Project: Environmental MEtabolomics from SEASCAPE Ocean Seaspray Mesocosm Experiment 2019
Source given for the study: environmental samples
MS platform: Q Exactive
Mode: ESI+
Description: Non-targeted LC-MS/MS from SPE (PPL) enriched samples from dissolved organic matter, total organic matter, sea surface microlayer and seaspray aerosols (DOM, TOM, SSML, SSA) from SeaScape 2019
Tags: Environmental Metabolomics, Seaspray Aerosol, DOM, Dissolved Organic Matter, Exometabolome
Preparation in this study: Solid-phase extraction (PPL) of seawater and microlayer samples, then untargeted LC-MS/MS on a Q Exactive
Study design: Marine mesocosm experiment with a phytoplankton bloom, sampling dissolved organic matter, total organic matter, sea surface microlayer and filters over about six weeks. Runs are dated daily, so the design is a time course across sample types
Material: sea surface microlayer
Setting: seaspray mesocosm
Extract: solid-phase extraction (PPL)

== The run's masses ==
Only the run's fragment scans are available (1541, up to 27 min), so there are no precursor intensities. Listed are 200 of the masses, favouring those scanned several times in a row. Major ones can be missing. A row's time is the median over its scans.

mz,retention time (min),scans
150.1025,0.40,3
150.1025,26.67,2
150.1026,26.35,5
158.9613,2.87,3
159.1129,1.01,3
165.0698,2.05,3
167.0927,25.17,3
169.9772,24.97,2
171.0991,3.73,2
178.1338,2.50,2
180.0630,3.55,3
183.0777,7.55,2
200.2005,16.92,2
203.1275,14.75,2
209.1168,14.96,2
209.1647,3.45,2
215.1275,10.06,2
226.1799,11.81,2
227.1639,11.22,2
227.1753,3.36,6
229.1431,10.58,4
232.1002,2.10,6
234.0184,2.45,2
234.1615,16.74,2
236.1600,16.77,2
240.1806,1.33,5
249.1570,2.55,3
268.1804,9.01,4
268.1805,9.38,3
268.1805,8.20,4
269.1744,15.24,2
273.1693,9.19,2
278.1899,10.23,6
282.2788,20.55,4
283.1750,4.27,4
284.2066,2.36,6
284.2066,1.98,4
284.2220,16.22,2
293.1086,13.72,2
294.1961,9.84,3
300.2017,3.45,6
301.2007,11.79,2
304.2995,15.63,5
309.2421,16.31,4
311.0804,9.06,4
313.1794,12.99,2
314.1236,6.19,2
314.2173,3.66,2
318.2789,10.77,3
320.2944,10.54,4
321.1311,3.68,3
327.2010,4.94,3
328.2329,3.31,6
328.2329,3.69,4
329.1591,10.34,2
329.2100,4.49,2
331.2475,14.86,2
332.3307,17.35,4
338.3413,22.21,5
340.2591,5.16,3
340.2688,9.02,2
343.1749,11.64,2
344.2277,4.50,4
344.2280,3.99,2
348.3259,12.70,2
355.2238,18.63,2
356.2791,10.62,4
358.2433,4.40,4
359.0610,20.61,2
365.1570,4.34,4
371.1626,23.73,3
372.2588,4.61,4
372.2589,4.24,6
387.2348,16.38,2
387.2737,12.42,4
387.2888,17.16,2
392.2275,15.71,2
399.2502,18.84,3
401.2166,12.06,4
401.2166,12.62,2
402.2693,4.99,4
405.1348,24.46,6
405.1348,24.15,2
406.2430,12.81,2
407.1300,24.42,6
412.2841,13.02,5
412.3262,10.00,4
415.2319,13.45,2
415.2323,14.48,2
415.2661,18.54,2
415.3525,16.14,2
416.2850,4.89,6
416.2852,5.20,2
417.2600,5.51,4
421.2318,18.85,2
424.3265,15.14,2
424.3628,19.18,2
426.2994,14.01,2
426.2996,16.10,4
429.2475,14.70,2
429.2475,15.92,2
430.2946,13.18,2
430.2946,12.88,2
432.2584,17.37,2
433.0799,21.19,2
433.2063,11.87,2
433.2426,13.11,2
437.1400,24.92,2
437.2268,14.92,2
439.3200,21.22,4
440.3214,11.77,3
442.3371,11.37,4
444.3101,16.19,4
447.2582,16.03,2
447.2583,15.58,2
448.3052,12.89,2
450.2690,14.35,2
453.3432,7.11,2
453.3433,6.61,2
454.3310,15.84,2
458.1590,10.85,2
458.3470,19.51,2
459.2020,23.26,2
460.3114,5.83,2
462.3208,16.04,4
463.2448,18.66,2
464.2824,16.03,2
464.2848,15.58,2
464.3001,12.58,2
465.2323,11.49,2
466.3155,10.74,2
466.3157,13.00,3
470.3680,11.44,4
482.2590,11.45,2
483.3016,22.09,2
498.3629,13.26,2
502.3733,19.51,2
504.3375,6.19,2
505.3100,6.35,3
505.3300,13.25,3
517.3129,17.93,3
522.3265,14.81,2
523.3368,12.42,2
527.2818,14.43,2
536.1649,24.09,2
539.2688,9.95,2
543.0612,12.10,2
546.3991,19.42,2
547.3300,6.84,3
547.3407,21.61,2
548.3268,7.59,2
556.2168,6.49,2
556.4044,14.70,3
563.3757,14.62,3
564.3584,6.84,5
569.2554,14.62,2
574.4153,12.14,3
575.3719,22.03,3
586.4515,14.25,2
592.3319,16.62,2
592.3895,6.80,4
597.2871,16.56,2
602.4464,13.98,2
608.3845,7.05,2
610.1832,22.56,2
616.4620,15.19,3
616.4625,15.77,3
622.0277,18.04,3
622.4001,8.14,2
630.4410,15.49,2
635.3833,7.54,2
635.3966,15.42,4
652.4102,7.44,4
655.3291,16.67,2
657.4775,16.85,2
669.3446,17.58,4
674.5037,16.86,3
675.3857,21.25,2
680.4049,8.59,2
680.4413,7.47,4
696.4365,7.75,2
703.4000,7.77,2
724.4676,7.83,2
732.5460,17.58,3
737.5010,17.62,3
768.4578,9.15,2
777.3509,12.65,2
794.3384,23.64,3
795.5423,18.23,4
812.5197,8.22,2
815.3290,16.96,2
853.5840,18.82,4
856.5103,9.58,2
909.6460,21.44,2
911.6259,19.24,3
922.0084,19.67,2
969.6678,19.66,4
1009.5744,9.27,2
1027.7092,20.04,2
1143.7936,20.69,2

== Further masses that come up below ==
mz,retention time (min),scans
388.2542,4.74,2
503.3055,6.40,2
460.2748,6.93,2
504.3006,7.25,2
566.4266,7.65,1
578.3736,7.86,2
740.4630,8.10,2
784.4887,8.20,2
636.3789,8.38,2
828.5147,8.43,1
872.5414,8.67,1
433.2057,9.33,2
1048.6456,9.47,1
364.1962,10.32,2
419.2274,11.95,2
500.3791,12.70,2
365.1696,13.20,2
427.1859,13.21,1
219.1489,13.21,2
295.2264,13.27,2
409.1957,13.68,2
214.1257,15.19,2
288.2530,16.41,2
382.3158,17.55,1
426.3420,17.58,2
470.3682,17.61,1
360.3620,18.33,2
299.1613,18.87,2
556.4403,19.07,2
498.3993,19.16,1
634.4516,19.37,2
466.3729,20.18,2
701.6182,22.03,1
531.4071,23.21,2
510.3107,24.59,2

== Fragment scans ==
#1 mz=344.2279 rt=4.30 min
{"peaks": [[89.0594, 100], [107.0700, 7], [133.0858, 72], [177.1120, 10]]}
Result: [M+NH4]+ of C14H30O8: heptaethylene glycol, OCCOCCOCCOCCOCCOCCOCCO.
Assigned peaks:
- 89.0594 C4H9O2+ (piece *CCOCCO)
- 107.0700 C4H11O3+ (piece *OCCOCCO)
- 133.0858 C6H13O3+ (piece *CCOCCOCCO)
- 177.1120 C8H17O4+ (piece *CCOCCOCCOCCO)
Candidates for C14H30O8 [M+NH4]+, with the chance of each:
- heptaethylene glycol, OCCOCCOCCOCCOCCOCCOCCO: 96%
- not listed: 4%

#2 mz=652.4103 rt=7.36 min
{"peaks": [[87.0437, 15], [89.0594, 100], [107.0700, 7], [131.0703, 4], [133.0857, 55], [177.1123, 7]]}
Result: C28H58O15, [M+NH4]+: HO-PEG14-OH or an isomer (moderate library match). OCCOCCOCCOCCOCCOCCOCCOCCOCCOCCOCCOCCOCCOCCO.
Assigned peaks:
- 87.0437 C4H7O2+
- 89.0594 C4H9O2+
- 131.0703 C6H11O3+
- 133.0857 C6H13O3+
- 177.1123 C8H17O4+

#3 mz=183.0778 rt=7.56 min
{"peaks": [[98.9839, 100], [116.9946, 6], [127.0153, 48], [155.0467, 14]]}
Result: [M+H]+ of C6H15O4P: Triethyl phosphate, CCOP(=O)(OCC)OCC. Class: Organic phosphoric acids and derivatives.
Assigned peaks:
- 98.9839 H4O4P+ loss of C6H12
- 127.0153 C2H8O4P+ loss of C4H8
- 155.0467 C4H12O4P+ loss of C2H4
Candidates for C6H15O4P [M+H]+, with the chance of each:
- Triethyl phosphate, CCOP(=O)(OCC)OCC: 98%
- not listed: 2%

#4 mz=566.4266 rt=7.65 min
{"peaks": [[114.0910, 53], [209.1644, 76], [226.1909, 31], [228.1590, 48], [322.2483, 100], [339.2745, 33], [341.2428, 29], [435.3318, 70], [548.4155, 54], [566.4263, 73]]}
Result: [M+H]+ of C30H55N5O5; best candidate, uncertain: O=C1CCCCCNC(=O)CCCCCNC(=O)CCCCCNC(=O)CCCCCNC(=O)CCCCCN1.
Assigned peaks:
- 114.0910 C6H12NO+
- 209.1644 C12H21N2O+
- 226.1909 C12H24N3O+
- 228.1590 C12H22NO3+
- 322.2483 C18H32N3O2+
- 339.2745 C18H35N4O2+
- 341.2428 C18H33N2O4+
- 435.3318 C24H43N4O3+
- 548.4155 C30H54N5O4+ loss of H2O
- 566.4263 precursor
Candidates for C30H55N5O5 [M+H]+, with the chance of each:
- O=C1CCCCCNC(=O)CCCCCNC(=O)CCCCCNC(=O)CCCCCNC(=O)CCCCCN1: 58%
- not listed: 42%

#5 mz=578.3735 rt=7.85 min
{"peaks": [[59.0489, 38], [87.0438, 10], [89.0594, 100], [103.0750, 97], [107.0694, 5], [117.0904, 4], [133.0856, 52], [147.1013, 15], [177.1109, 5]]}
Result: Likely COCCOCCOCCOCCOCCOCCOCCOCCOCCOCCOCCOCCO (C25H52O13, [M+NH4]+).
Assigned peaks:
- 59.0489 C3H7O+
- 87.0438 C4H7O2+
- 89.0594 C4H9O2+
- 103.0750 C5H11O2+ (piece *CCOCCOC)
- 107.0694 C4H11O3+ (piece *OCCOCCO)
- 117.0904 C6H13O2+
- 133.0856 C6H13O3+
- 147.1013 C7H15O3+ (piece *CCOCCOCCOC)
- 177.1109 C8H17O4+
Candidates for C25H52O13 [M+NH4]+, with the chance of each:
- COCCOCCOCCOCCOCCOCCOCCOCCOCCOCCOCCOCCO: 72%
- not listed: 28%

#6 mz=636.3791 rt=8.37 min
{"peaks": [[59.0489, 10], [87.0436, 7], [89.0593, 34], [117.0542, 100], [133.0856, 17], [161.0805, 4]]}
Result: Likely COC(=O)COCCOCCOCCOCCOCCOCCOCCOCCOCCOCCOCCOCCO (C27H54O15, [M+NH4]+). Class: Carboxylic acids and derivatives.
Assigned peaks:
- 59.0489 C3H7O+
- 87.0436 C4H7O2+
- 89.0593 C4H9O2+ (piece *CCOCCO)
- 117.0542 C5H9O3+
- 133.0856 C6H13O3+ (piece *CCOCCOCCO)
- 161.0805 C7H13O4+
Candidates for C27H54O15 [M+NH4]+, with the chance of each:
- COC(=O)COCCOCCOCCOCCOCCOCCOCCOCCOCCOCCOCCOCCO: 74%
- O=C(O)CCOCCOCCOCCOCCOCCOCCOCCOCCOCCOCCOCCOCCO: 6%
- not listed: 20%

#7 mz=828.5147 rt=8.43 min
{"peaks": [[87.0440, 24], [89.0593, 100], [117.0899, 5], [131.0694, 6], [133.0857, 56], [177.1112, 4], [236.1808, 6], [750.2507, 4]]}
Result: [M+NH4]+ of C36H74O19; best candidate, uncertain: OCCOCCOCCOCCOCCOCCOCCOCCOCCOCCOCCOCCOCCOCCOCCOCCOCCOCCO.
Assigned peaks:
- 87.0440 C4H7O2+
- 89.0593 C4H9O2+
- 117.0899 C6H13O2+
- 131.0694 C6H11O3+
- 133.0857 C6H13O3+
- 177.1112 C8H17O4+
Candidates for C36H74O19 [M+NH4]+, with the chance of each:
- OCCOCCOCCOCCOCCOCCOCCOCCOCCOCCOCCOCCOCCOCCOCCOCCOCCOCCO: 68%
- not listed: 32%

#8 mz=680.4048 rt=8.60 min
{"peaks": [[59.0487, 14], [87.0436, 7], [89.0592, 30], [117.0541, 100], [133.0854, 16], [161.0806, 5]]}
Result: [M+NH4]+ of C29H58O16; best candidate, uncertain: COC(=O)COCCOCCOCCOCCOCCOCCOCCOCCOCCOCCOCCOCCOCCO.
Assigned peaks:
- 59.0487 C3H7O+
- 87.0436 C4H7O2+
- 89.0592 C4H9O2+
- 117.0541 C5H9O3+
- 133.0854 C6H13O3+
- 161.0806 C7H13O4+
Candidates for C29H58O16 [M+NH4]+, with the chance of each:
- COC(=O)COCCOCCOCCOCCOCCOCCOCCOCCOCCOCCOCCOCCOCCO: 68%
- O=C(O)CCOCCOCCOCCOCCOCCOCCOCCOCCOCCOCCOCCOCCOCCO: 3%
- not listed: 29%

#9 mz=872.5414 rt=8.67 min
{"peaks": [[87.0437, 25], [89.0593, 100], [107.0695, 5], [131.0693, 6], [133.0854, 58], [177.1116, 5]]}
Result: Likely OCCOCCOCCOCCOCCOCCOCCOCCOCCOCCOCCOCCOCCOCCOCCOCCOCCOCCOCCO (C38H78O20, [M+NH4]+). Class: Organooxygen compounds.
Assigned peaks:
- 87.0437 C4H7O2+
- 89.0593 C4H9O2+ (piece *CCOCCO)
- 107.0695 C4H11O3+ (piece *OCCOCCO)
- 131.0693 C6H11O3+
- 133.0854 C6H13O3+ (piece *CCOCCOCCO)
- 177.1116 C8H17O4+ (piece *CCOCCOCCOCCO)
Candidates for C38H78O20 [M+NH4]+, with the chance of each:
- OCCOCCOCCOCCOCCOCCOCCOCCOCCOCCOCCOCCOCCOCCOCCOCCOCCOCCOCCO: 72%
- not listed: 28%

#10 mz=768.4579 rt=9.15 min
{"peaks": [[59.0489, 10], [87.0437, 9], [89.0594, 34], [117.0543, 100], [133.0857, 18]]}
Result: [M+NH4]+ of C33H66O18; best candidate, uncertain: COC(=O)COCCOCCOCCOCCOCCOCCOCCOCCOCCOCCOCCOCCOCCOCCOCCO. Class: Carboxylic acids and derivatives.
Assigned peaks:
- 59.0489 C3H7O+
- 87.0437 C4H7O2+
- 89.0594 C4H9O2+
- 117.0543 C5H9O3+
- 133.0857 C6H13O3+
Candidates for C33H66O18 [M+NH4]+, with the chance of each:
- COC(=O)COCCOCCOCCOCCOCCOCCOCCOCCOCCOCCOCCOCCOCCOCCOCCO: 52%
- O=C(O)CCOCCOCCOCCOCCOCCOCCOCCOCCOCCOCCOCCOCCOCCOCCOCCO: 9%
- not listed: 39%

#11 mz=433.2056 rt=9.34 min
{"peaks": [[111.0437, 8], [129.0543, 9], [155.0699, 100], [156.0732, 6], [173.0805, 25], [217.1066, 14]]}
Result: [M+H]+ of C20H32O10; a weak lead is 1,4,7,14,17,20-hexaoxacyclohexacosane-8,13,21,26-tetrone, O=C1CCCCC(=O)OCCOCCOC(=O)CCCCC(=O)OCCOCCO1 or something close to it.
Assigned peaks:
- 111.0437 C6H7O2+
- 129.0543 C6H9O3+
- 155.0699 C8H11O3+
- 173.0805 C8H13O4+
- 217.1066 C10H17O5+
Candidates for C20H32O10 [M+H]+, with the chance of each:
- 1,4,7,14,17,20-hexaoxacyclohexacosane-8,13,21,26-tetrone, O=C1CCCCC(=O)OCCOCCOC(=O)CCCCC(=O)OCCOCCO1: 39%
- not listed: 61%

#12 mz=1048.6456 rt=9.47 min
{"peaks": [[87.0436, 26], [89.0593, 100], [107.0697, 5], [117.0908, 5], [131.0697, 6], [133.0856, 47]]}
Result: [M+NH4]+ of C46H94O24; best candidate, uncertain: OCCOCCOCCOCCOCCOCCOCCOCCOCCOCCOCCOCCOCCOCCOCCOCCOCCOCCOCCOCCOCCOCCOCCO.
Assigned peaks:
- 87.0436 C4H7O2+
- 89.0593 C4H9O2+
- 107.0697 C4H11O3+
- 117.0908 C6H13O2+
- 131.0697 C6H11O3+
- 133.0856 C6H13O3+
Candidates for C46H94O24 [M+NH4]+, with the chance of each:
- OCCOCCOCCOCCOCCOCCOCCOCCOCCOCCOCCOCCOCCOCCOCCOCCOCCOCCOCCOCCOCCOCCOCCO: 65%
- not listed: 35%

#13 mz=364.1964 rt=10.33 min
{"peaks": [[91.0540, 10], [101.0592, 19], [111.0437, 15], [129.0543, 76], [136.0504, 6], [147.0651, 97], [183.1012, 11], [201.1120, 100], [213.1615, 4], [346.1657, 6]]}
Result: [M+NH4]+ of C16H26O8; best candidate, uncertain: 6-[4-(5-carboxypentanoyloxy)butoxy]-6-oxohexanoic acid, O=C(O)CCCCC(=O)OCCCCOC(=O)CCCCC(=O)O.
Assigned peaks:
- 91.0540 C7H7+
- 101.0592 C5H9O2+
- 111.0437 C6H7O2+
- 129.0543 C6H9O3+
- 147.0651 C6H11O4+
- 183.1012 C10H15O3+
- 201.1120 C10H17O4+
Candidates for C16H26O8 [M+NH4]+, with the chance of each:
- 6-[4-(5-carboxypentanoyloxy)butoxy]-6-oxohexanoic acid, O=C(O)CCCCC(=O)OCCCCOC(=O)CCCCC(=O)O: 61%
- 6-[3-(5-carboxypentanoyloxy)butoxy]-6-oxohexanoic acid, CC(CCOC(=O)CCCCC(=O)O)OC(=O)CCCCC(=O)O: 15%
- not listed: 24%

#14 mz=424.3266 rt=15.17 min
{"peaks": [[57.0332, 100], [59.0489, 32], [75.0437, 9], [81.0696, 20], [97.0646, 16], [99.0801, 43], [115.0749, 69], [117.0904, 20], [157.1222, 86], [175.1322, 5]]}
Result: [M+NH4]+ of C21H42O7; best candidate, uncertain: C=CCOCC(C)OCC(C)OCC(C)OCC(C)OCC(C)OCC(C)O.
Assigned peaks:
- 57.0332 C3H5O+
- 59.0489 C3H7O+
- 75.0437 C3H7O2+
- 81.0696 C6H9+
- 97.0646 C6H9O+
- 99.0801 C6H11O+
- 115.0749 C6H11O2+
- 117.0904 C6H13O2+
- 157.1222 C9H17O2+
- 175.1322 C9H19O3+
Candidates for C21H42O7 [M+NH4]+, with the chance of each:
- C=CCOCC(C)OCC(C)OCC(C)OCC(C)OCC(C)OCC(C)O: 61%
- C=CCOC(C)COC(C)COC(C)COC(C)COC(C)COC(C)CO (in silico): 3%
- not listed: 36%

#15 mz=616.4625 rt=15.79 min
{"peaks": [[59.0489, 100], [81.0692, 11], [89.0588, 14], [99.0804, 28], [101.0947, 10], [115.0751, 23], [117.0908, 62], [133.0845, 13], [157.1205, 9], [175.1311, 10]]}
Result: Likely PPG (10), CC(O)COC(C)COC(C)COC(C)COC(C)COC(C)COC(C)COC(C)COC(C)COC(C)CO (C30H62O11, [M+NH4]+). Class: Organooxygen compounds.
Assigned peaks:
- 59.0489 C3H7O+
- 81.0692 C6H9+
- 89.0588 C4H9O2+ (piece *COC(C)CO)
- 99.0804 C6H11O+
- 115.0751 C6H11O2+
- 117.0908 C6H13O2+
Candidates for C30H62O11 [M+NH4]+, with the chance of each:
- PPG (10), CC(O)COC(C)COC(C)COC(C)COC(C)COC(C)COC(C)COC(C)COC(C)COC(C)CO: 84%
- not listed: 16%

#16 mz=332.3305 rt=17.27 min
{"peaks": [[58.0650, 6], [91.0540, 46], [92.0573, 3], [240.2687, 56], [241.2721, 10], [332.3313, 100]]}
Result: [M]+ of C23H42N: Benzyl-dimethyl-tetradecylammonium, CCCCCCCCCCCCCC[N+](C)(C)Cc1ccccc1, or an isomer much like it.
Assigned peaks:
- 58.0650 C3H8N+
- 91.0540 C7H7+
- 240.2687 C16H34N+ loss of C7H8
- 332.3313 precursor

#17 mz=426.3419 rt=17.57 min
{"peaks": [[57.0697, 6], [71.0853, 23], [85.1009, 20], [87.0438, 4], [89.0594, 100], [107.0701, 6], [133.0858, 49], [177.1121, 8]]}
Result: [M+NH4]+ of C21H44O7; a weak lead is CCCCCCCCCOCCOCCOCCOCCOCCOCCO or something close to it. Class: Organooxygen compounds.
Assigned peaks:
- 57.0697 C4H9+
- 71.0853 C5H11+
- 85.1009 C6H13+
- 87.0438 C4H7O2+
- 89.0594 C4H9O2+
- 107.0701 C4H11O3+
- 133.0858 C6H13O3+
- 177.1121 C8H17O4+
Candidates for C21H44O7 [M+NH4]+, with the chance of each:
- CCCCCCCCCOCCOCCOCCOCCOCCOCCO: 37%
- CC(C)CCCCCCOCCOCCOCCOCCOCCOCCO (in silico): 4%
- not listed: 59%

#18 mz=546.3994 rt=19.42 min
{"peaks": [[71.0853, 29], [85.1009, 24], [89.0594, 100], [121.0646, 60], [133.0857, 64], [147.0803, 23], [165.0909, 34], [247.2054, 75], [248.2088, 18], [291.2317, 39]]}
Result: [M+NH4]+ of C29H52O8; a weak lead is CCCCCCCCCc1ccc(OCCOCCOCCOCCOCCOCCOCCO)cc1 or something close to it.
Assigned peaks:
- 71.0853 C5H11+
- 85.1009 C6H13+
- 121.0646 C8H9O+
- 147.0803 C10H11O+
- 165.0909 C10H13O2+
- 247.2054 C17H27O+
- 291.2317 C19H31O2+
Candidates for C29H52O8 [M+NH4]+, with the chance of each:
- CCCCCCCCCc1ccc(OCCOCCOCCOCCOCCOCCOCCO)cc1: 22%
- CCCCCCC(C)(C)c1ccc(OCCOCCOCCOCCOCCOCCOCCO)cc1: 18%
- not listed: 60%

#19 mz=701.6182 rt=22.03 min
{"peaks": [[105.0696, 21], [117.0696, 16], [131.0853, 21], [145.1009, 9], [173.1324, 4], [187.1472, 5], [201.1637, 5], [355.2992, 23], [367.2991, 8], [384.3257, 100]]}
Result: [M+H]+ of C44H80N2O4; a weak lead is CCCCCCC(O)CCCCCCCCCCC(=O)NCc1cccc(CNC(=O)CCCCCCCCCCC(O)CCCCCC)c1 or something close to it.
Assigned peaks:
- 105.0696 C8H9+
- 117.0696 C9H9+
- 131.0853 C10H11+
- 145.1009 C11H13+
- 173.1324 C13H17+
- 187.1472 C14H19+
- 201.1637 C15H21+
- 355.2992 C25H39O+
- 367.2991 C26H39O+
- 384.3257 C26H42NO+

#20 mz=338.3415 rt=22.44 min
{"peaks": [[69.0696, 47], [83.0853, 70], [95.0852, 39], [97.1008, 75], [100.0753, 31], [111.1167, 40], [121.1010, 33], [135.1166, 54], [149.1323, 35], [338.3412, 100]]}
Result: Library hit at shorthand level: FA 22:1 amide | C22H43NO | [M+H]+. The chain is known only by its carbons and double bonds.
Assigned peaks:
- 69.0696 C5H9+
- 83.0853 C6H11+
- 95.0852 C7H11+
- 97.1008 C7H13+
- 100.0753 C5H10NO+
- 111.1167 C8H15+
- 121.1010 C9H13+
- 135.1166 C10H15+
- 149.1323 C11H17+
- 338.3412 precursor

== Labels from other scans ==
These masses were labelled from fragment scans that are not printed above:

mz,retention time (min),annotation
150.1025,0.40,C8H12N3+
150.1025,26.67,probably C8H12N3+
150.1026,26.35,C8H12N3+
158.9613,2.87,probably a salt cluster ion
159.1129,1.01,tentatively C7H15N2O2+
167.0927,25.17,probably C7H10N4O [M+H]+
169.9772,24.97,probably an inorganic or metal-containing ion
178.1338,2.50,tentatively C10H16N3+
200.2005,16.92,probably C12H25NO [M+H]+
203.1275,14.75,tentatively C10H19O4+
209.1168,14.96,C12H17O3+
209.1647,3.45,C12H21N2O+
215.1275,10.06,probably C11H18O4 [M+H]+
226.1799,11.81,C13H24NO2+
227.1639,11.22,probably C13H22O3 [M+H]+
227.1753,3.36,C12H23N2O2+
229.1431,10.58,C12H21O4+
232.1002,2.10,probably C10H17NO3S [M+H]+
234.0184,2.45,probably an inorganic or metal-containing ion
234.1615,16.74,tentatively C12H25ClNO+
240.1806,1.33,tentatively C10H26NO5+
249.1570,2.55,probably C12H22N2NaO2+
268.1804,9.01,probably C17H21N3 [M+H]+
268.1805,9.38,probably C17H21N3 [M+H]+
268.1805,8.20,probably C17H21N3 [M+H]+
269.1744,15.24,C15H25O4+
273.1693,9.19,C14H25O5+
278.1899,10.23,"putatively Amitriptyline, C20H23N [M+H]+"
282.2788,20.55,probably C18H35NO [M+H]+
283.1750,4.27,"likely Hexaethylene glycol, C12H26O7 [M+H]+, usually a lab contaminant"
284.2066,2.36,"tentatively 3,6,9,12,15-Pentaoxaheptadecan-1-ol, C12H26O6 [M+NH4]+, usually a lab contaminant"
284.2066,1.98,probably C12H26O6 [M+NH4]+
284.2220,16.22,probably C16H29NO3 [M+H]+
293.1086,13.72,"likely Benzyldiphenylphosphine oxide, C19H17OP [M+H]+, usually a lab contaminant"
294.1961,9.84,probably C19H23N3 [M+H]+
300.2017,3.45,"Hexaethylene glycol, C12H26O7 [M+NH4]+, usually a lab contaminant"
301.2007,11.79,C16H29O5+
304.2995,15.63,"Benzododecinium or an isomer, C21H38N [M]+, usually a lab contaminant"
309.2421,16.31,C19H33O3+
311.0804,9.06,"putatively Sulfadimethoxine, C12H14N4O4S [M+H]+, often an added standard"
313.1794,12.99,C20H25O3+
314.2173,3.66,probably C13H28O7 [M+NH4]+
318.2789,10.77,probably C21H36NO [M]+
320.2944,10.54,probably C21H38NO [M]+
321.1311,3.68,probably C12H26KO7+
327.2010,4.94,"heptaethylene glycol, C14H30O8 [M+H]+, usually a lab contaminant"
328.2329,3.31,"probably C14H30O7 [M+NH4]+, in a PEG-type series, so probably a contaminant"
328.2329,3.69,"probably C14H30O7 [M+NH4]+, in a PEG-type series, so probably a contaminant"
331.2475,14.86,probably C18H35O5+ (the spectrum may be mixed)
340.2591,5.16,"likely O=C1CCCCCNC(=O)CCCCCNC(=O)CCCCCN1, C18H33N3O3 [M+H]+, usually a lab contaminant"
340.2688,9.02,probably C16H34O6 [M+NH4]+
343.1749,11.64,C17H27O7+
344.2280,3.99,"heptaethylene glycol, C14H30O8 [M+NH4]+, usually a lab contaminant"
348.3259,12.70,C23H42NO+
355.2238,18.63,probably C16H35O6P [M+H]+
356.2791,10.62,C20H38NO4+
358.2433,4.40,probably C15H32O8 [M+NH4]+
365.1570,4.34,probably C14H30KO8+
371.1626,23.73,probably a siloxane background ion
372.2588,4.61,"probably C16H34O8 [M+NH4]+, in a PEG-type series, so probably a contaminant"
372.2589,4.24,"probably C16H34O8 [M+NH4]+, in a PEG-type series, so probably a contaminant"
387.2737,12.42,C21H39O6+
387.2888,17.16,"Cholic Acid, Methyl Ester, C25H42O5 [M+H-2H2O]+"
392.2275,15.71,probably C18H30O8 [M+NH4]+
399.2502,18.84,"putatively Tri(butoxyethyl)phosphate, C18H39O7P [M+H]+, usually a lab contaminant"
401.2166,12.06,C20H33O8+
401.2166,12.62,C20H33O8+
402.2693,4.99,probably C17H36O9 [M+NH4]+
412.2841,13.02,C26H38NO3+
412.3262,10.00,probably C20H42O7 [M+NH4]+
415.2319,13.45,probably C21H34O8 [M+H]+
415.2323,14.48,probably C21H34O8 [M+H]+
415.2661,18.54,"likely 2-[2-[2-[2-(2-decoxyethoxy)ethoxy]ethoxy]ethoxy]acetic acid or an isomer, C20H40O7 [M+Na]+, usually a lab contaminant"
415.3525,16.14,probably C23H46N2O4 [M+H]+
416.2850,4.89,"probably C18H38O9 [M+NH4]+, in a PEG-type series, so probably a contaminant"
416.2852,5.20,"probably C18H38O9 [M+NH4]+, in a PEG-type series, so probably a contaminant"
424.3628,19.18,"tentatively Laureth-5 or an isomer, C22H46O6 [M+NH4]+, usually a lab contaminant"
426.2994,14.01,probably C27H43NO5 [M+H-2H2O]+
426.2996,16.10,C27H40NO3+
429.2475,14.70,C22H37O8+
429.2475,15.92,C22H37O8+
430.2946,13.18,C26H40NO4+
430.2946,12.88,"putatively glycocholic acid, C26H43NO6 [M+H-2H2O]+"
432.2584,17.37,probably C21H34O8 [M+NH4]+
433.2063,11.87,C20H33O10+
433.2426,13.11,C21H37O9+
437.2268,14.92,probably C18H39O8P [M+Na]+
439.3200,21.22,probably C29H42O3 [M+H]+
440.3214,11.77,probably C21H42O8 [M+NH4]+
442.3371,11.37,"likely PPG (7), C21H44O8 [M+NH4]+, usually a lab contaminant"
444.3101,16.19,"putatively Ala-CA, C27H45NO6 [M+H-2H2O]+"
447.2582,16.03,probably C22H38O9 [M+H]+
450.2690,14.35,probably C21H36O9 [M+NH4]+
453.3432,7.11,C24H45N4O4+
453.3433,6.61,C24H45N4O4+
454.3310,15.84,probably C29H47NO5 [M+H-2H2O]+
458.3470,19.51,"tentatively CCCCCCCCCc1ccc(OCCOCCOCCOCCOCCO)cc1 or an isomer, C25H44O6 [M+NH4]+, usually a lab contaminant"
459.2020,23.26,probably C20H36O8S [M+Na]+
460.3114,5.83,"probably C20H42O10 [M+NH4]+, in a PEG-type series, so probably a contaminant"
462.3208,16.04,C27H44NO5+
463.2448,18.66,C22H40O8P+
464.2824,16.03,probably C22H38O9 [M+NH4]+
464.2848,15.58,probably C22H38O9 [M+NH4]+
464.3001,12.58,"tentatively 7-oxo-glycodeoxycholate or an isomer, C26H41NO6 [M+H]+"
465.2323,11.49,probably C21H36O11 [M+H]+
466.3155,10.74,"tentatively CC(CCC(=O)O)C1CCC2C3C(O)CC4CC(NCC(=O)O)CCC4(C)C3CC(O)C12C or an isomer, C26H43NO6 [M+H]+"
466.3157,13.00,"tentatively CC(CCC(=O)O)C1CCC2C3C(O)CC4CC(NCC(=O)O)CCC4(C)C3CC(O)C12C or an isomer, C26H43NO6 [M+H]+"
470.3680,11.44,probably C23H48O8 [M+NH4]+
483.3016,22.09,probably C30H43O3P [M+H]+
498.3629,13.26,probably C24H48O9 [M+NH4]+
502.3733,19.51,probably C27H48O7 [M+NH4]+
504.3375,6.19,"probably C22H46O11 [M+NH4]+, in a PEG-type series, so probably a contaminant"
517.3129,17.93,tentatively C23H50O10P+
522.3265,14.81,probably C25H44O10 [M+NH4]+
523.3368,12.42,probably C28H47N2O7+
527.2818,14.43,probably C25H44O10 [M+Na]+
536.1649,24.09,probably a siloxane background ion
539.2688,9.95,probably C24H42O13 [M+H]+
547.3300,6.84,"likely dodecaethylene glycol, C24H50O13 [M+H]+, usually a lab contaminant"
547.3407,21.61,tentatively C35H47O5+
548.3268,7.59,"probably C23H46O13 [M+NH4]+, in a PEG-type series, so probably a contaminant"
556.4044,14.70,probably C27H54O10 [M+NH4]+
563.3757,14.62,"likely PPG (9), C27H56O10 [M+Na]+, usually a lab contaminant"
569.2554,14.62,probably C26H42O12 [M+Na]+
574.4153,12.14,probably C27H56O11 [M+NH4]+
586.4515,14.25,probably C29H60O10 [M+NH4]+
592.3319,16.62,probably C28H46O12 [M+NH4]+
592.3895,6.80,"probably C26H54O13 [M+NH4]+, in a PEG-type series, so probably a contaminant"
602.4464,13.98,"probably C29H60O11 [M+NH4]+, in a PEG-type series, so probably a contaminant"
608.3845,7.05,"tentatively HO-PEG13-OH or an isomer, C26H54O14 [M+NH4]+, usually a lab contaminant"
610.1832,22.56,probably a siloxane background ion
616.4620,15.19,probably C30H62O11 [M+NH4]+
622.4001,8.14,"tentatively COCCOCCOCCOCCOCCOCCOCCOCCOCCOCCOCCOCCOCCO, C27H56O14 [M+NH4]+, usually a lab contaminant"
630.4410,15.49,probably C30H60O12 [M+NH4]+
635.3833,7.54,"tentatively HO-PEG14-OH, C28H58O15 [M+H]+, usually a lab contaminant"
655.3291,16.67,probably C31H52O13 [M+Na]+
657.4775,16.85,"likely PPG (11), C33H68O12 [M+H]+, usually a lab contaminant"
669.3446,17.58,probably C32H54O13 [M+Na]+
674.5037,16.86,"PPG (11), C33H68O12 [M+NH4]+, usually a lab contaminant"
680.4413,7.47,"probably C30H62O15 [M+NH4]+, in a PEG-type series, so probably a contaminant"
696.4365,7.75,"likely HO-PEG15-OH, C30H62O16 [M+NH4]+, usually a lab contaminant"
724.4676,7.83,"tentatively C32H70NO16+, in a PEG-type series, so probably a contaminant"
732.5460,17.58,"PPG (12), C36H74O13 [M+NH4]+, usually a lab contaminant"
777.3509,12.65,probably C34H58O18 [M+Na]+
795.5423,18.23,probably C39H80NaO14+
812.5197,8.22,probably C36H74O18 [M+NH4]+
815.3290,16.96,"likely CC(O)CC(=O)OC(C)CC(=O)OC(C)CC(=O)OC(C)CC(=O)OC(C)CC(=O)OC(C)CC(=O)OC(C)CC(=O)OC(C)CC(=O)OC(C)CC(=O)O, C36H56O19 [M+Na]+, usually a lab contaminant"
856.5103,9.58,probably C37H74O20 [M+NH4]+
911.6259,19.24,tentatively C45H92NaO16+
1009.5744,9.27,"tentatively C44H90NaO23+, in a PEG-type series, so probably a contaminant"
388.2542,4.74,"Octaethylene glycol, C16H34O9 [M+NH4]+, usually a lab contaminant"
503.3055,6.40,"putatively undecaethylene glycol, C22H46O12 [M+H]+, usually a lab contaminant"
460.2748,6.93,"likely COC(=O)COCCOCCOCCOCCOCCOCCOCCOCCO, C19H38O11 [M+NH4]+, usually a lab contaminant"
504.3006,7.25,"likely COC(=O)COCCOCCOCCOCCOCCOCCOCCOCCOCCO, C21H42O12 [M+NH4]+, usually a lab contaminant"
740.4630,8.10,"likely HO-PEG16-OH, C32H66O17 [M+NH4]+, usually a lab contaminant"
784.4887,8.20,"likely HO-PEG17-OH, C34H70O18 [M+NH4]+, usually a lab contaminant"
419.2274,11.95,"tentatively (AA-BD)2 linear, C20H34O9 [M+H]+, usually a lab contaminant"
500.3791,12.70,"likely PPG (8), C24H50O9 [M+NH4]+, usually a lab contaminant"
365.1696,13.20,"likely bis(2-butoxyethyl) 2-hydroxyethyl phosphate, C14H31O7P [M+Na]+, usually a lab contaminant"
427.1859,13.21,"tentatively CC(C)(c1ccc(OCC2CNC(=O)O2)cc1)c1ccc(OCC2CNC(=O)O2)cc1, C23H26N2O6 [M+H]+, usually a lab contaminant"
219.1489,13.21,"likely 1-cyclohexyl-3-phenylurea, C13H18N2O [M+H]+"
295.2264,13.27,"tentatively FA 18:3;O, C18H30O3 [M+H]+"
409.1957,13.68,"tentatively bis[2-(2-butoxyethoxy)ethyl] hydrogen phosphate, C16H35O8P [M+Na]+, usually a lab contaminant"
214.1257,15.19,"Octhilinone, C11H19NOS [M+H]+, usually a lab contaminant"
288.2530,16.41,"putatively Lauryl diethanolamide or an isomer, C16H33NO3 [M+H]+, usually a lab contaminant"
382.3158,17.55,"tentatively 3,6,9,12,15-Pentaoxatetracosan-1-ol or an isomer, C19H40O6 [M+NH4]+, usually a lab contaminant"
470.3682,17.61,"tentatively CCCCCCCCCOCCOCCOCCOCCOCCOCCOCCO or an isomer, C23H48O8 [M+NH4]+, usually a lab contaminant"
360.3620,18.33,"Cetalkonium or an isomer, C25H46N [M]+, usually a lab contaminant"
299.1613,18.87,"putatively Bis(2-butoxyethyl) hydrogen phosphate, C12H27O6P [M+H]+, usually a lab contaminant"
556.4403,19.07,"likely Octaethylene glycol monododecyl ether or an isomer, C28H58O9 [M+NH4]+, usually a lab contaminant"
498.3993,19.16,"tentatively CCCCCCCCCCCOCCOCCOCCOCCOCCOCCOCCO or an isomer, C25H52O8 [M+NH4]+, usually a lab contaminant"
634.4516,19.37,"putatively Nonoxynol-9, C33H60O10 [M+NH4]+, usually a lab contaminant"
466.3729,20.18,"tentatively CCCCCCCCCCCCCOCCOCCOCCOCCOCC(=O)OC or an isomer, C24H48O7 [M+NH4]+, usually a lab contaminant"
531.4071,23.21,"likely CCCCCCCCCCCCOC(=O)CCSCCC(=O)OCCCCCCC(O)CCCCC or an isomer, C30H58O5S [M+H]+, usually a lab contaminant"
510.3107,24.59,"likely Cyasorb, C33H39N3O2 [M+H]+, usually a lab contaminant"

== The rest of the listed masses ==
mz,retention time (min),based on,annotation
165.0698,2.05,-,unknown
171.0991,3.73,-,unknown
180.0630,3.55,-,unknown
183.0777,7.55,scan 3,"Triethyl phosphate, C6H15O4P [M+H]+, usually a lab contaminant"
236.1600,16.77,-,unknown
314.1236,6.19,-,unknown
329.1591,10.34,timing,"probably [M+H-H2O]+ of the molecule that gives 364.1962 (C16H26O8), usually a lab contaminant"
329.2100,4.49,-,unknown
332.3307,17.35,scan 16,"Benzyl-dimethyl-tetradecylammonium or an isomer, C23H42N [M]+, usually a lab contaminant"
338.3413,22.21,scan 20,"putatively FA 22:1 amide, C22H43NO [M+H]+, usually a lab contaminant"
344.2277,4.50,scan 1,"heptaethylene glycol, C14H30O8 [M+NH4]+, usually a lab contaminant"
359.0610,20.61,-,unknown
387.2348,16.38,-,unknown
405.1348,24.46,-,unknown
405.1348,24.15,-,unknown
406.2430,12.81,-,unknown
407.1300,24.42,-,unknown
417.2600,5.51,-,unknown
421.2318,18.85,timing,"probably [M+Na]+ of the molecule that gives 399.2502 (putatively Tri(butoxyethyl)phosphate), usually a lab contaminant"
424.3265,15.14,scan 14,"tentatively C=CCOCC(C)OCC(C)OCC(C)OCC(C)OCC(C)OCC(C)O, C21H42O7 [M+NH4]+, usually a lab contaminant"
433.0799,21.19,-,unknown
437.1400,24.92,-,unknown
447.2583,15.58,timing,probably [M+H]+ of the molecule that gives 464.2848 (C22H38O9)
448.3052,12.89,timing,probably [M+H-H2O]+ of the molecule that gives 430.2946 (putatively glycocholic acid)
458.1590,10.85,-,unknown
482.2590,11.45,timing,probably [M+NH4]+ of the molecule that gives 465.2323 (C21H36O11)
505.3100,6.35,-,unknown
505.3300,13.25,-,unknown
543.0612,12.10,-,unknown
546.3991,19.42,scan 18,"tentatively CCCCCCCCCc1ccc(OCCOCCOCCOCCOCCOCCOCCO)cc1 or an isomer, C29H52O8 [M+NH4]+, usually a lab contaminant"
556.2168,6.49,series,"likely an ethoxylated polymer, one of a series with steps of C2H4O"
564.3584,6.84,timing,"probably [M+NH4]+ of the molecule that gives 547.3300 (likely dodecaethylene glycol), usually a lab contaminant"
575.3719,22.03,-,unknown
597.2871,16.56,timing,probably [M+Na]+ of the molecule that gives 592.3319 (C28H46O12)
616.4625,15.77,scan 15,"likely PPG (10), C30H62O11 [M+NH4]+, usually a lab contaminant"
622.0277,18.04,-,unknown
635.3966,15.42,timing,probably [M+Na]+ of the molecule that gives 630.4410 (C30H60O12)
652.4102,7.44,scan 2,"tentatively HO-PEG14-OH or an isomer, C28H58O15 [M+NH4]+, usually a lab contaminant"
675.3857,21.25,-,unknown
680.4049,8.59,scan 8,"tentatively COC(=O)COCCOCCOCCOCCOCCOCCOCCOCCOCCOCCOCCOCCOCCO, C29H58O16 [M+NH4]+, usually a lab contaminant"
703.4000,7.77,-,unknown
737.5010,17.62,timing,"probably [M+Na]+ of the molecule that gives 732.5460 (PPG (12)), usually a lab contaminant"
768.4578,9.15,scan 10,"tentatively COC(=O)COCCOCCOCCOCCOCCOCCOCCOCCOCCOCCOCCOCCOCCOCCOCCO, C33H66O18 [M+NH4]+, usually a lab contaminant"
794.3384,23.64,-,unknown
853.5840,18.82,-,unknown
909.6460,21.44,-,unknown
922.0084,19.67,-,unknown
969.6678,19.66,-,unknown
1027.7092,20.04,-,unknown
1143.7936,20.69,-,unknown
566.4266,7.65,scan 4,"tentatively O=C1CCCCCNC(=O)CCCCCNC(=O)CCCCCNC(=O)CCCCCNC(=O)CCCCCN1, C30H55N5O5 [M+H]+, usually a lab contaminant"
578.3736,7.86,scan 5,"likely COCCOCCOCCOCCOCCOCCOCCOCCOCCOCCOCCOCCO, C25H52O13 [M+NH4]+, usually a lab contaminant"
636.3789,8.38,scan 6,"likely COC(=O)COCCOCCOCCOCCOCCOCCOCCOCCOCCOCCOCCOCCO, C27H54O15 [M+NH4]+, usually a lab contaminant"
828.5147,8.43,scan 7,"tentatively OCCOCCOCCOCCOCCOCCOCCOCCOCCOCCOCCOCCOCCOCCOCCOCCOCCOCCO, C36H74O19 [M+NH4]+, usually a lab contaminant"
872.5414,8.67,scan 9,"likely OCCOCCOCCOCCOCCOCCOCCOCCOCCOCCOCCOCCOCCOCCOCCOCCOCCOCCOCCO, C38H78O20 [M+NH4]+, usually a lab contaminant"
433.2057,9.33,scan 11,"tentatively 1,4,7,14,17,20-hexaoxacyclohexacosane-8,13,21,26-tetrone or an isomer, C20H32O10 [M+H]+, usually a lab contaminant"
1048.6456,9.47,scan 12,"tentatively OCCOCCOCCOCCOCCOCCOCCOCCOCCOCCOCCOCCOCCOCCOCCOCCOCCOCCOCCOCCOCCOCCOCCO, C46H94O24 [M+NH4]+, usually a lab contaminant"
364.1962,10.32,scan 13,"tentatively 6-[4-(5-carboxypentanoyloxy)butoxy]-6-oxohexanoic acid, C16H26O8 [M+NH4]+, usually a lab contaminant"
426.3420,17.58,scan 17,"tentatively CCCCCCCCCOCCOCCOCCOCCOCCOCCO or an isomer, C21H44O7 [M+NH4]+, usually a lab contaminant"
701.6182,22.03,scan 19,"tentatively CCCCCCC(O)CCCCCCCCCCC(=O)NCc1cccc(CNC(=O)CCCCCCCCCCC(O)CCCCCC)c1 or an isomer, C44H80N2O4 [M+H]+, usually a lab contaminant"

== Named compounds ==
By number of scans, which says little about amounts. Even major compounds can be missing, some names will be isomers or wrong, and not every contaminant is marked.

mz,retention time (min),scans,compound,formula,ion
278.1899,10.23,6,putatively Amitriptyline,C20H23N,[M+H]+
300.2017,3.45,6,"Hexaethylene glycol, usually a lab contaminant",C12H26O7,[M+NH4]+
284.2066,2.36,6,"tentatively 3,6,9,12,15-Pentaoxaheptadecan-1-ol, usually a lab contaminant",C12H26O6,[M+NH4]+
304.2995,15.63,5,"Benzododecinium or an isomer, usually a lab contaminant",C21H38N,[M]+
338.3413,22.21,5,"putatively FA 22:1 amide, usually a lab contaminant",C22H43NO,[M+H]+
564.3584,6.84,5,"likely dodecaethylene glycol, usually a lab contaminant",C24H50O13,probably [M+NH4]+
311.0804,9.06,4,"putatively Sulfadimethoxine, often an added standard",C12H14N4O4S,[M+H]+
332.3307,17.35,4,"Benzyl-dimethyl-tetradecylammonium or an isomer, usually a lab contaminant",C23H42N,[M]+
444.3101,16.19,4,putatively Ala-CA,C27H45NO6,[M+H-2H2O]+
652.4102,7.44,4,"tentatively HO-PEG14-OH or an isomer, usually a lab contaminant",C28H58O15,[M+NH4]+
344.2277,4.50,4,"heptaethylene glycol, usually a lab contaminant",C14H30O8,[M+NH4]+
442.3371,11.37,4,"likely PPG (7), usually a lab contaminant",C21H44O8,[M+NH4]+
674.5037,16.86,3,"PPG (11), usually a lab contaminant",C33H68O12,[M+NH4]+
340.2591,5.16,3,"likely O=C1CCCCCNC(=O)CCCCCNC(=O)CCCCCN1, usually a lab contaminant",C18H33N3O3,[M+H]+
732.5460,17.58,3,"PPG (12), usually a lab contaminant",C36H74O13,[M+NH4]+
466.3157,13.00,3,tentatively CC(CCC(=O)O)C1CCC2C3C(O)CC4CC(NCC(=O)O)CCC4(C)C3CC(O)C12C or an isomer,C26H43NO6,[M+H]+
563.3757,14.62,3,"likely PPG (9), usually a lab contaminant",C27H56O10,[M+Na]+
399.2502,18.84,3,"putatively Tri(butoxyethyl)phosphate, usually a lab contaminant",C18H39O7P,[M+H]+
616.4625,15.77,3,"likely PPG (10), usually a lab contaminant",C30H62O11,[M+NH4]+
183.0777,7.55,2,"Triethyl phosphate, usually a lab contaminant",C6H15O4P,[M+H]+
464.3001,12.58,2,tentatively 7-oxo-glycodeoxycholate or an isomer,C26H41NO6,[M+H]+
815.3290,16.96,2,"likely CC(O)CC(=O)OC(C)CC(=O)OC(C)CC(=O)OC(C)CC(=O)OC(C)CC(=O)OC(C)CC(=O)OC(C)CC(=O)OC(C)CC(=O)OC(C)CC(=O)O, usually a lab contaminant",C36H56O19,[M+Na]+
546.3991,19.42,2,"tentatively CCCCCCCCCc1ccc(OCCOCCOCCOCCOCCOCCOCCO)cc1 or an isomer, usually a lab contaminant",C29H52O8,[M+NH4]+
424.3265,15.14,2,"tentatively C=CCOCC(C)OCC(C)OCC(C)OCC(C)OCC(C)OCC(C)O, usually a lab contaminant",C21H42O7,[M+NH4]+
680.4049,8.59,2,"tentatively COC(=O)COCCOCCOCCOCCOCCOCCOCCOCCOCCOCCOCCOCCOCCO, usually a lab contaminant",C29H58O16,[M+NH4]+
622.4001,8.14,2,"tentatively COCCOCCOCCOCCOCCOCCOCCOCCOCCOCCOCCOCCOCCO, usually a lab contaminant",C27H56O14,[M+NH4]+
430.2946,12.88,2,putatively glycocholic acid,C26H43NO6,[M+H-2H2O]+
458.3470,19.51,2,"tentatively CCCCCCCCCc1ccc(OCCOCCOCCOCCOCCO)cc1 or an isomer, usually a lab contaminant",C25H44O6,[M+NH4]+
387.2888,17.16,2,"Cholic Acid, Methyl Ester",C25H42O5,[M+H-2H2O]+
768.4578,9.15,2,"tentatively COC(=O)COCCOCCOCCOCCOCCOCCOCCOCCOCCOCCOCCOCCOCCOCCOCCO, usually a lab contaminant",C33H66O18,[M+NH4]+
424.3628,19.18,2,"tentatively Laureth-5 or an isomer, usually a lab contaminant",C22H46O6,[M+NH4]+
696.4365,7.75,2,"likely HO-PEG15-OH, usually a lab contaminant",C30H62O16,[M+NH4]+
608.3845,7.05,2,"tentatively HO-PEG13-OH or an isomer, usually a lab contaminant",C26H54O14,[M+NH4]+
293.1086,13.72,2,"likely Benzyldiphenylphosphine oxide, usually a lab contaminant",C19H17OP,[M+H]+
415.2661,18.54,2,"likely 2-[2-[2-[2-(2-decoxyethoxy)ethoxy]ethoxy]ethoxy]acetic acid or an isomer, usually a lab contaminant",C20H40O7,[M+Na]+
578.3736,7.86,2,"likely COCCOCCOCCOCCOCCOCCOCCOCCOCCOCCOCCOCCO, usually a lab contaminant",C25H52O13,[M+NH4]+
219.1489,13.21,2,likely 1-cyclohexyl-3-phenylurea,C13H18N2O,[M+H]+
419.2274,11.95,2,"tentatively (AA-BD)2 linear, usually a lab contaminant",C20H34O9,[M+H]+
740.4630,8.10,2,"likely HO-PEG16-OH, usually a lab contaminant",C32H66O17,[M+NH4]+
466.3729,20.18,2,"tentatively CCCCCCCCCCCCCOCCOCCOCCOCCOCC(=O)OC or an isomer, usually a lab contaminant",C24H48O7,[M+NH4]+
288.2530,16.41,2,"putatively Lauryl diethanolamide or an isomer, usually a lab contaminant",C16H33NO3,[M+H]+
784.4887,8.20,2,"likely HO-PEG17-OH, usually a lab contaminant",C34H70O18,[M+NH4]+
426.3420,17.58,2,"tentatively CCCCCCCCCOCCOCCOCCOCCOCCOCCO or an isomer, usually a lab contaminant",C21H44O7,[M+NH4]+
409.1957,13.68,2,"tentatively bis[2-(2-butoxyethoxy)ethyl] hydrogen phosphate, usually a lab contaminant",C16H35O8P,[M+Na]+
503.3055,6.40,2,"putatively undecaethylene glycol, usually a lab contaminant",C22H46O12,[M+H]+
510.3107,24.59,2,"likely Cyasorb, usually a lab contaminant",C33H39N3O2,[M+H]+
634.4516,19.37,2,"putatively Nonoxynol-9, usually a lab contaminant",C33H60O10,[M+NH4]+
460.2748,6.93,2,"likely COC(=O)COCCOCCOCCOCCOCCOCCOCCOCCO, usually a lab contaminant",C19H38O11,[M+NH4]+
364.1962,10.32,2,"tentatively 6-[4-(5-carboxypentanoyloxy)butoxy]-6-oxohexanoic acid, usually a lab contaminant",C16H26O8,[M+NH4]+
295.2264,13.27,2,tentatively FA 18:3;O,C18H30O3,[M+H]+
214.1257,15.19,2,"Octhilinone, usually a lab contaminant",C11H19NOS,[M+H]+
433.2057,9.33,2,"tentatively 1,4,7,14,17,20-hexaoxacyclohexacosane-8,13,21,26-tetrone or an isomer, usually a lab contaminant",C20H32O10,[M+H]+
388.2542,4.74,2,"Octaethylene glycol, usually a lab contaminant",C16H34O9,[M+NH4]+
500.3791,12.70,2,"likely PPG (8), usually a lab contaminant",C24H50O9,[M+NH4]+
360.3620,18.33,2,"Cetalkonium or an isomer, usually a lab contaminant",C25H46N,[M]+
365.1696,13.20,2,"likely bis(2-butoxyethyl) 2-hydroxyethyl phosphate, usually a lab contaminant",C14H31O7P,[M+Na]+
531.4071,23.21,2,"likely CCCCCCCCCCCCOC(=O)CCSCCC(=O)OCCCCCCC(O)CCCCC or an isomer, usually a lab contaminant",C30H58O5S,[M+H]+
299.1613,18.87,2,"putatively Bis(2-butoxyethyl) hydrogen phosphate, usually a lab contaminant",C12H27O6P,[M+H]+
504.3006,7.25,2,"likely COC(=O)COCCOCCOCCOCCOCCOCCOCCOCCOCCO, usually a lab contaminant",C21H42O12,[M+NH4]+
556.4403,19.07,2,"likely Octaethylene glycol monododecyl ether or an isomer, usually a lab contaminant",C28H58O9,[M+NH4]+
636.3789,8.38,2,"likely COC(=O)COCCOCCOCCOCCOCCOCCOCCOCCOCCOCCOCCOCCO, usually a lab contaminant",C27H54O15,[M+NH4]+
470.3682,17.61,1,"tentatively CCCCCCCCCOCCOCCOCCOCCOCCOCCOCCO or an isomer, usually a lab contaminant",C23H48O8,[M+NH4]+
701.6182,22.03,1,"tentatively CCCCCCC(O)CCCCCCCCCCC(=O)NCc1cccc(CNC(=O)CCCCCCCCCCC(O)CCCCCC)c1 or an isomer, usually a lab contaminant",C44H80N2O4,[M+H]+
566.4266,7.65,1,"tentatively O=C1CCCCCNC(=O)CCCCCNC(=O)CCCCCNC(=O)CCCCCNC(=O)CCCCCN1, usually a lab contaminant",C30H55N5O5,[M+H]+
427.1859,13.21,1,"tentatively CC(C)(c1ccc(OCC2CNC(=O)O2)cc1)c1ccc(OCC2CNC(=O)O2)cc1, usually a lab contaminant",C23H26N2O6,[M+H]+
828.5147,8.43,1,"tentatively OCCOCCOCCOCCOCCOCCOCCOCCOCCOCCOCCOCCOCCOCCOCCOCCOCCOCCO, usually a lab contaminant",C36H74O19,[M+NH4]+
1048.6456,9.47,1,"tentatively OCCOCCOCCOCCOCCOCCOCCOCCOCCOCCOCCOCCOCCOCCOCCOCCOCCOCCOCCOCCOCCOCCOCCO, usually a lab contaminant",C46H94O24,[M+NH4]+
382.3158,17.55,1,"tentatively 3,6,9,12,15-Pentaoxatetracosan-1-ol or an isomer, usually a lab contaminant",C19H40O6,[M+NH4]+
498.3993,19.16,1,"tentatively CCCCCCCCCCCOCCOCCOCCOCCOCCOCCOCCO or an isomer, usually a lab contaminant",C25H52O8,[M+NH4]+
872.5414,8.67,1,"likely OCCOCCOCCOCCOCCOCCOCCOCCOCCOCCOCCOCCOCCOCCOCCOCCOCCOCCOCCO, usually a lab contaminant",C38H78O20,[M+NH4]+